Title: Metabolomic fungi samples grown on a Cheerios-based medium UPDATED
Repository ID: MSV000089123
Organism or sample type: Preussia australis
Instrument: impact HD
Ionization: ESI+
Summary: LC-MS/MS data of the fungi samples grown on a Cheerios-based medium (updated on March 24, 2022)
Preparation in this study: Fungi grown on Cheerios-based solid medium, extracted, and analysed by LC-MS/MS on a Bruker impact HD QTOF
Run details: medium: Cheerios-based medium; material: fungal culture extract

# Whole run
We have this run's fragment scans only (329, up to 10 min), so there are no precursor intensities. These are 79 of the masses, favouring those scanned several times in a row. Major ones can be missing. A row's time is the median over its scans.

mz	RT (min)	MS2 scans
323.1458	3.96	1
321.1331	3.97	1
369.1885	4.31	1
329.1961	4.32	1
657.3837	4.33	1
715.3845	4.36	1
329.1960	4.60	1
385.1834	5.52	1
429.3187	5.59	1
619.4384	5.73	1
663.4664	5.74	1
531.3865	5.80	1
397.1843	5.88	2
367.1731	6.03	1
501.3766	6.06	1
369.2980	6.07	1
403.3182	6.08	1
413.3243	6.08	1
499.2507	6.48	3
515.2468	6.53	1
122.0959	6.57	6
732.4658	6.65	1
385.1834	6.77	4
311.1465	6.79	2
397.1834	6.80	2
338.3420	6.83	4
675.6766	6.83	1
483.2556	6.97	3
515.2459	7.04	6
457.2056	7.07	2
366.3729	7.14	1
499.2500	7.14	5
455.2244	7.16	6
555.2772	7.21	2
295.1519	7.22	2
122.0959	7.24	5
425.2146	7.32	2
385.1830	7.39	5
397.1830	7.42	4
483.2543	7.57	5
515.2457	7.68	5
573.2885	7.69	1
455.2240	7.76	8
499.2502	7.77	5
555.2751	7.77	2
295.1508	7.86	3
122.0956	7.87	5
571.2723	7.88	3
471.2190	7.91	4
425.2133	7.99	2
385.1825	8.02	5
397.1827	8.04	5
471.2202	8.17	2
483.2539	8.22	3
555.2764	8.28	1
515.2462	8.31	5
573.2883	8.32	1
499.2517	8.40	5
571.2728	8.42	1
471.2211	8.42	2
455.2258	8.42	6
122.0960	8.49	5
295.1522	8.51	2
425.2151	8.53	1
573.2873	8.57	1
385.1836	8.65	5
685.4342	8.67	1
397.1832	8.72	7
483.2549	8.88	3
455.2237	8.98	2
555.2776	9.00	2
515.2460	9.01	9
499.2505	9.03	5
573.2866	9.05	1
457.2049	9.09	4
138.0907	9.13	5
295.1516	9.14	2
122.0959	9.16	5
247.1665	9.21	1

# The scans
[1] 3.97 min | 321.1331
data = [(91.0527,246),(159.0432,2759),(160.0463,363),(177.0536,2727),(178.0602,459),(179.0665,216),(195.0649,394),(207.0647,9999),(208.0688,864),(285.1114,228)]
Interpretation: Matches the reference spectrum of mycophenolic acid. Formula C17H20O6, ion [M+H]+, structure COc1c(C)c2c(c(O)c1CC=C(C)CCC(=O)O)C(=O)OC2. (Organoheterocyclic compounds > Isocoumarans)

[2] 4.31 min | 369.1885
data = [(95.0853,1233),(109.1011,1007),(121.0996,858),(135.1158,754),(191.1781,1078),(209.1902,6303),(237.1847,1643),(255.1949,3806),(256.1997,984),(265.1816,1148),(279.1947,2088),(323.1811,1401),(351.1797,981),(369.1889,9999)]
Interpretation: Losses from the precursor: CH2O2 to 323.1811. [M+Na]+ of C17H30O7; a weak lead is 3-Hydroxytetradecane-1,3,4-tricarboxylate, CCCCCCCCCCC(C(=O)O)C(O)(CCC(=O)O)C(=O)O or something close to it.
Structure candidates for C17H30O7 [M+Na]+, most likely first:
- 36% 3-Hydroxytetradecane-1,3,4-tricarboxylate, CCCCCCCCCCC(C(=O)O)C(O)(CCC(=O)O)C(=O)O
- 12% 2-hydroxytetradecane-1,2,3-tricarboxylic acid, CCCCCCCCCCCC(C(=O)O)C(O)(CC(=O)O)C(=O)O
- 52% other

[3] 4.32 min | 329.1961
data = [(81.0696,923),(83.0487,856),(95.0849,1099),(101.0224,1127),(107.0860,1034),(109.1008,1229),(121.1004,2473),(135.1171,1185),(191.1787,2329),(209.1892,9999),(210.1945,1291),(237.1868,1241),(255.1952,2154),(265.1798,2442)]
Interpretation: Appears at about the same time as scan 2, and the two masses fit one molecule, C17H30O7, as [M+Na]+ there and [M+H-H2O]+ here. Going by this scan only: C17H28O6, [M+H]+: 2-[(1S)-1-carboxyundecyl]-5-oxotetrahydrofuran-2-carboxylic acid or an isomer (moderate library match). CCCCCCCCCCC(C(=O)O)C1(C(=O)O)CCC(=O)O1 Branching and double-bond position are not determined by this spectrum. Class: Carboxylic acids and derivatives.

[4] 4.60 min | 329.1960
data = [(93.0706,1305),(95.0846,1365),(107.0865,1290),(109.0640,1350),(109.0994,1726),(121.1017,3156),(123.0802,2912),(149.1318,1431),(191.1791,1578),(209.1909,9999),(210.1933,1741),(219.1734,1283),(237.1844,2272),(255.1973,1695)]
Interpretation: Losses from the precursor: C6H12O6 to 149.1318. Assigned product ions: 209.1909 C14H25O+, 121.1017 C9H13+. Likely CCCCCCCCCCC(C(=O)O)C1(C(=O)O)CCC(=O)O1 or a close isomer (C17H28O6, [M+H]+).

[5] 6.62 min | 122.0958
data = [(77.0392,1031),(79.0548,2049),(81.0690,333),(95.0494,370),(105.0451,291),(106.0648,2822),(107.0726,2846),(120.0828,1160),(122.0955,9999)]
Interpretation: Fragment formulas: 106.0648 C7H8N+, 79.0548 C6H7+. Likely formula C8H11N ([M+H]+, ion C8H12N+).
Structure candidates for C8H11N [M+H]+, most likely first:
- 21% 2,4,6-Trimethylpyridine, Cc1cc(C)nc(C)c1
- 4% 3,5-Xylidine, Cc1cc(C)cc(N)c1
- 3% 2,3-Xylidine, Cc1cccc(N)c1C
- 3% 2,4-Dimethylaniline, Cc1ccc(N)c(C)c1
- 69% other

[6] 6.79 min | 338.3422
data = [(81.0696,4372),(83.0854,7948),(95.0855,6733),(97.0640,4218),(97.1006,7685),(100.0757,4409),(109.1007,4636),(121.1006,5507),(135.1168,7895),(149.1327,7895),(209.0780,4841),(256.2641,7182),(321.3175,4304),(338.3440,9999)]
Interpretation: C22H43NO, [M+H]+: FA 22:1 amide or an isomer (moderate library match). The chain is known only by its carbons and double bonds. Belongs to fatty acid amide.

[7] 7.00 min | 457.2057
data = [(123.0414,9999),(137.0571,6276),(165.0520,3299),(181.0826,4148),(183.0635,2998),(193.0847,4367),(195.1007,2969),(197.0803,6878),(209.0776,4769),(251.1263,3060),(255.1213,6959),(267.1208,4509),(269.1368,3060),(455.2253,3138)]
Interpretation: Likely formula C20H34O10 ([M+Na]+, ion C20H34NaO10+). A better scan would help confirm this.

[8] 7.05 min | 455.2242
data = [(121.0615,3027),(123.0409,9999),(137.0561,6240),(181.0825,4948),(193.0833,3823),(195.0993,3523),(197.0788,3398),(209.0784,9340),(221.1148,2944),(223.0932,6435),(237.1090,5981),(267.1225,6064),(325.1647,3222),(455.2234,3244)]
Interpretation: Likely formula C21H36O9 ([M+Na]+, ion C21H36NaO9+). A better scan would help confirm this.

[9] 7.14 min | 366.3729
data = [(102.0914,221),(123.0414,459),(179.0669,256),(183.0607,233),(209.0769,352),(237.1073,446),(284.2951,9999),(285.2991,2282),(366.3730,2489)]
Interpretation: [M+H]+ of C24H47NO; a weak lead is N-cyclohexyloctadecanamide, CCCCCCCCCCCCCCCCCC(=O)NC1CCCCC1 or something close to it. A better scan would help confirm this.

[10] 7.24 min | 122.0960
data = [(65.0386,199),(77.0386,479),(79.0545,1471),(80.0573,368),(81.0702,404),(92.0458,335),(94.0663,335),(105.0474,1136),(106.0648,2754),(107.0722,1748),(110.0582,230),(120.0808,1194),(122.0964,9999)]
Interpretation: Assigned ions: 106.0648 C7H8N+, 79.0545 C6H7+, 77.0386 C6H5+. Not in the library, but it fragments like 3,5-Dimethylpyridine (Cc1cncc(C)c1) offset by +14.0157 = +CH2. 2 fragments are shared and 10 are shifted. So [M+H]+ of C8H11N. Suggests one more CH2 (methylated form or homolog). The link is tentative.

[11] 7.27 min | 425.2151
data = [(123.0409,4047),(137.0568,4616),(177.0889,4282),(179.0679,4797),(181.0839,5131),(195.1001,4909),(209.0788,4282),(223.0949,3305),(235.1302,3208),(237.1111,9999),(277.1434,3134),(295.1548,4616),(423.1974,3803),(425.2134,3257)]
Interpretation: Likely formula C20H34O8 ([M+Na]+, ion C20H34NaO8+).

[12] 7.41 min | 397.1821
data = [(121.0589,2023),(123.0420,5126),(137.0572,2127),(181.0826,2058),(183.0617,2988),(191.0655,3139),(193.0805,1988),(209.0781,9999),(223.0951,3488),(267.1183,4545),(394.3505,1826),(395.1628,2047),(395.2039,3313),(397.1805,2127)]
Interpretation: Likely formula C18H30O8 ([M+Na]+, ion C18H30NaO8+). A better scan would help confirm this.

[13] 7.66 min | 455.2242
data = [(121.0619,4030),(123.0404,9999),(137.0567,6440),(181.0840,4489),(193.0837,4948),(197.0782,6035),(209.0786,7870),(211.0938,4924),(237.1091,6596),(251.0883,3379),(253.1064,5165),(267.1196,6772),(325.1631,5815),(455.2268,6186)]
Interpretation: Likely formula C21H36O9 ([M+Na]+, ion C21H36NaO9+).

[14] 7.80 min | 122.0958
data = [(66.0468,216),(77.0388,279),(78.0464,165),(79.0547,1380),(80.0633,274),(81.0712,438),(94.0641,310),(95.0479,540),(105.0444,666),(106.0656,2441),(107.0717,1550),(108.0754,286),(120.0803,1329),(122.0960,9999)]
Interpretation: Assigned ions: 106.0656 C7H8N+, 79.0547 C6H7+. Likely formula C8H11N ([M+H]+, ion C8H12N+). Likely class: Pyridines and derivatives.
Structure candidates for C8H11N [M+H]+, most likely first:
- 38% 2,4,6-Trimethylpyridine, Cc1cc(C)nc(C)c1
- 4% 2,3,6-trimethylpyridine, Cc1ccc(C)c(C)n1
- 58% other

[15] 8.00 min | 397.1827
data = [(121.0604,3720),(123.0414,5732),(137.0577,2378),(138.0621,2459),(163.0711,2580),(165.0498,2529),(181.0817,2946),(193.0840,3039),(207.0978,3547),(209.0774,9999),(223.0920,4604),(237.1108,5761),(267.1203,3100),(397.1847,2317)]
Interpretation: Likely formula C18H30O8 ([M+Na]+, ion C18H30NaO8+).

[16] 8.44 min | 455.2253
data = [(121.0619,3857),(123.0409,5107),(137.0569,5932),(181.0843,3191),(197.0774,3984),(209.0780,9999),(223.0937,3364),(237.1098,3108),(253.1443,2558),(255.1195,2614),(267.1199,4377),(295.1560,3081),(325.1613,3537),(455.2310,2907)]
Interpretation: Likely formula C21H36O9 ([M+Na]+, ion C21H36NaO9+). A better scan would help confirm this.

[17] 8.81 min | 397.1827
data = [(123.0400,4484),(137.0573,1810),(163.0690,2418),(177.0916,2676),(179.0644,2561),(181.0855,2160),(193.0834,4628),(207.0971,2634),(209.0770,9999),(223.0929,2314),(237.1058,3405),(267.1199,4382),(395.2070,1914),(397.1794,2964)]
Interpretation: Likely formula C18H30O8 ([M+Na]+, ion C18H30NaO8+). A better scan would help confirm this.

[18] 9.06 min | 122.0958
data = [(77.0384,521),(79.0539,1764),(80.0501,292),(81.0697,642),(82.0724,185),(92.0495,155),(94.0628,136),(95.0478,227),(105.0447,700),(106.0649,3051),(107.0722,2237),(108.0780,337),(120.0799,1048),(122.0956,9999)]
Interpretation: Fragments: 106.0649 C7H8N+, 81.0697 C6H9+, 79.0539 C6H7+. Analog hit: 3,5-Dimethylpyridine | Cc1cncc(C)c1 | [M+H]+ | delta +14.0157 | +CH2. 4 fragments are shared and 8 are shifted. Formula C8H11N, [M+H]+. Most simply one more CH2 (methylated form or homolog), position undetermined. The scaffold is a hypothesis.

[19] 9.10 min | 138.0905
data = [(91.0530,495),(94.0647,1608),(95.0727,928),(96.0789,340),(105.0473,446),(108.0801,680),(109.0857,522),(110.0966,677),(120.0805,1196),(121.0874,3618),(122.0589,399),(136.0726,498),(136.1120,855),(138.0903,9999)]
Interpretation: Fragment formulas: 120.0805 C8H10N+, 110.0966 C7H12N+, 108.0801 C7H10N+, 94.0647 C6H8N+. Likely formula C8H11NO ([M+H]+, ion C8H12NO+).

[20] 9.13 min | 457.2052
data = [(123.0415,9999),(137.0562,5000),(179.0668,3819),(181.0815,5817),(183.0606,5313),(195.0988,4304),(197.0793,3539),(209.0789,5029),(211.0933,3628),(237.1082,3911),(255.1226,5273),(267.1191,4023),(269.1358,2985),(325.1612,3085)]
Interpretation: Losses from the precursor: C5H8O4 to 325.1612. Likely formula C20H34O10 ([M+Na]+, ion C20H34NaO10+). A better scan would help confirm this.

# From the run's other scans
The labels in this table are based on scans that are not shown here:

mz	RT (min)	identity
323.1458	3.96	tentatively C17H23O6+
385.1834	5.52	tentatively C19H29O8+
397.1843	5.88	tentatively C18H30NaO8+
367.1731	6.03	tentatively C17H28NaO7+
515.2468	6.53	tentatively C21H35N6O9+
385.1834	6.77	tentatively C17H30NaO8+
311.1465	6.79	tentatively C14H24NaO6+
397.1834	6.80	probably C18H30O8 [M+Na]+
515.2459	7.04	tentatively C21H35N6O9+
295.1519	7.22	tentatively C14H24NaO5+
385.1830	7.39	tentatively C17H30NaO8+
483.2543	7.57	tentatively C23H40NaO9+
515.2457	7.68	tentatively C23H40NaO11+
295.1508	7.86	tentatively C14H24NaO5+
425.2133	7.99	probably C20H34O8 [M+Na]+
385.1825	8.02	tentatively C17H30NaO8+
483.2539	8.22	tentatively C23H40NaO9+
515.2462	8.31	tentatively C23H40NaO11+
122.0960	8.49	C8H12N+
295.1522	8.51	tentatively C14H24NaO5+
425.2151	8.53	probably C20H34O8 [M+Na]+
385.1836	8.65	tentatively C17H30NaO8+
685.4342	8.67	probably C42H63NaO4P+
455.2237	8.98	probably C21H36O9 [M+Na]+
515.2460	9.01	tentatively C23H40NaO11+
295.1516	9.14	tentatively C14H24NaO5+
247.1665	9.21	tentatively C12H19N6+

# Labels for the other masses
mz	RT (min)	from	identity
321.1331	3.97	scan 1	putatively mycophenolic acid, C17H20O6 [M+H]+
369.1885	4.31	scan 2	tentatively 3-Hydroxytetradecane-1,3,4-tricarboxylate or an isomer, C17H30O7 [M+Na]+
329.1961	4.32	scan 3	tentatively 2-[(1S)-1-carboxyundecyl]-5-oxotetrahydrofuran-2-carboxylic acid or an isomer, C17H28O6 [M+H]+
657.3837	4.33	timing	probably [2M+H]+ of the molecule that gives 329.1961 (C17H28O6)
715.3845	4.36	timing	probably [2M+Na]+ of the molecule that gives 369.1885 (tentatively 3-Hydroxytetradecane-1,3,4-tricarboxylate or an isomer)
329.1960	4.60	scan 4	likely CCCCCCCCCCC(C(=O)O)C1(C(=O)O)CCC(=O)O1 or an isomer, C17H28O6 [M+H]+
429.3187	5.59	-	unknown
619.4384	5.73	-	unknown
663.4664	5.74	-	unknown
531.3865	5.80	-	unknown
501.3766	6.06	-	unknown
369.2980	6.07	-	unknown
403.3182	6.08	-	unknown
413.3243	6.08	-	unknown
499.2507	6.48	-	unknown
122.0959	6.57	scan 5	probably C8H11N [M+H]+
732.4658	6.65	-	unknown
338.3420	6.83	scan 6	tentatively FA 22:1 amide or an isomer, C22H43NO [M+H]+, usually a lab contaminant
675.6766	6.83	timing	probably [2M+H]+ of the molecule that gives 338.3420 (tentatively FA 22:1 amide or an isomer), usually a lab contaminant
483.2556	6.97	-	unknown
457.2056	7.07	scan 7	probably C20H34O10 [M+Na]+
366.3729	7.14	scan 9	tentatively N-cyclohexyloctadecanamide or an isomer, C24H47NO [M+H]+, usually a lab contaminant
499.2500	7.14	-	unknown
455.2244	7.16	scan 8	probably C21H36O9 [M+Na]+
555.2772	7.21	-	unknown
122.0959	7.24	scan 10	probably C8H11N [M+H]+
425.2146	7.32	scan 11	probably C20H34O8 [M+Na]+
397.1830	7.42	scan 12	probably C18H30O8 [M+Na]+
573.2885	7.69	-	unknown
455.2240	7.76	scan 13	probably C21H36O9 [M+Na]+
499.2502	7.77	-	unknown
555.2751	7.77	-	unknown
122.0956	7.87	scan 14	probably C8H11N [M+H]+
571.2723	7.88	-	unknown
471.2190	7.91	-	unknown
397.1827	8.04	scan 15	probably C18H30O8 [M+Na]+
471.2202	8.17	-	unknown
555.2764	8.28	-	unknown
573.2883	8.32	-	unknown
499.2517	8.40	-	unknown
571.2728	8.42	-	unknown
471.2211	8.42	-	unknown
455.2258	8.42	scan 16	probably C21H36O9 [M+Na]+
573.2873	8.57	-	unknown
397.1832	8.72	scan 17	probably C18H30O8 [M+Na]+
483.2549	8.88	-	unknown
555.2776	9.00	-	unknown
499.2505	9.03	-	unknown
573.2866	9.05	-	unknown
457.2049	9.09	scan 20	probably C20H34O10 [M+Na]+
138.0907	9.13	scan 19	probably C8H11NO [M+H]+
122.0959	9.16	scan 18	probably C8H11N [M+H]+

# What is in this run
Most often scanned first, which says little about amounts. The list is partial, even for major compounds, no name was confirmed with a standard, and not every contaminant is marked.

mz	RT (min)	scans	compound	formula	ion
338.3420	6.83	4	tentatively FA 22:1 amide or an isomer, usually a lab contaminant	C22H43NO	[M+H]+
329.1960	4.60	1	likely CCCCCCCCCCC(C(=O)O)C1(C(=O)O)CCC(=O)O1 or an isomer	C17H28O6	[M+H]+
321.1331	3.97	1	putatively mycophenolic acid	C17H20O6	[M+H]+
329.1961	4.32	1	tentatively 2-[(1S)-1-carboxyundecyl]-5-oxotetrahydrofuran-2-carboxylic acid or an isomer	C17H28O6	[M+H]+
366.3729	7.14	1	tentatively N-cyclohexyloctadecanamide or an isomer, usually a lab contaminant	C24H47NO	[M+H]+
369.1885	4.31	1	tentatively 3-Hydroxytetradecane-1,3,4-tricarboxylate or an isomer	C17H30O7	[M+Na]+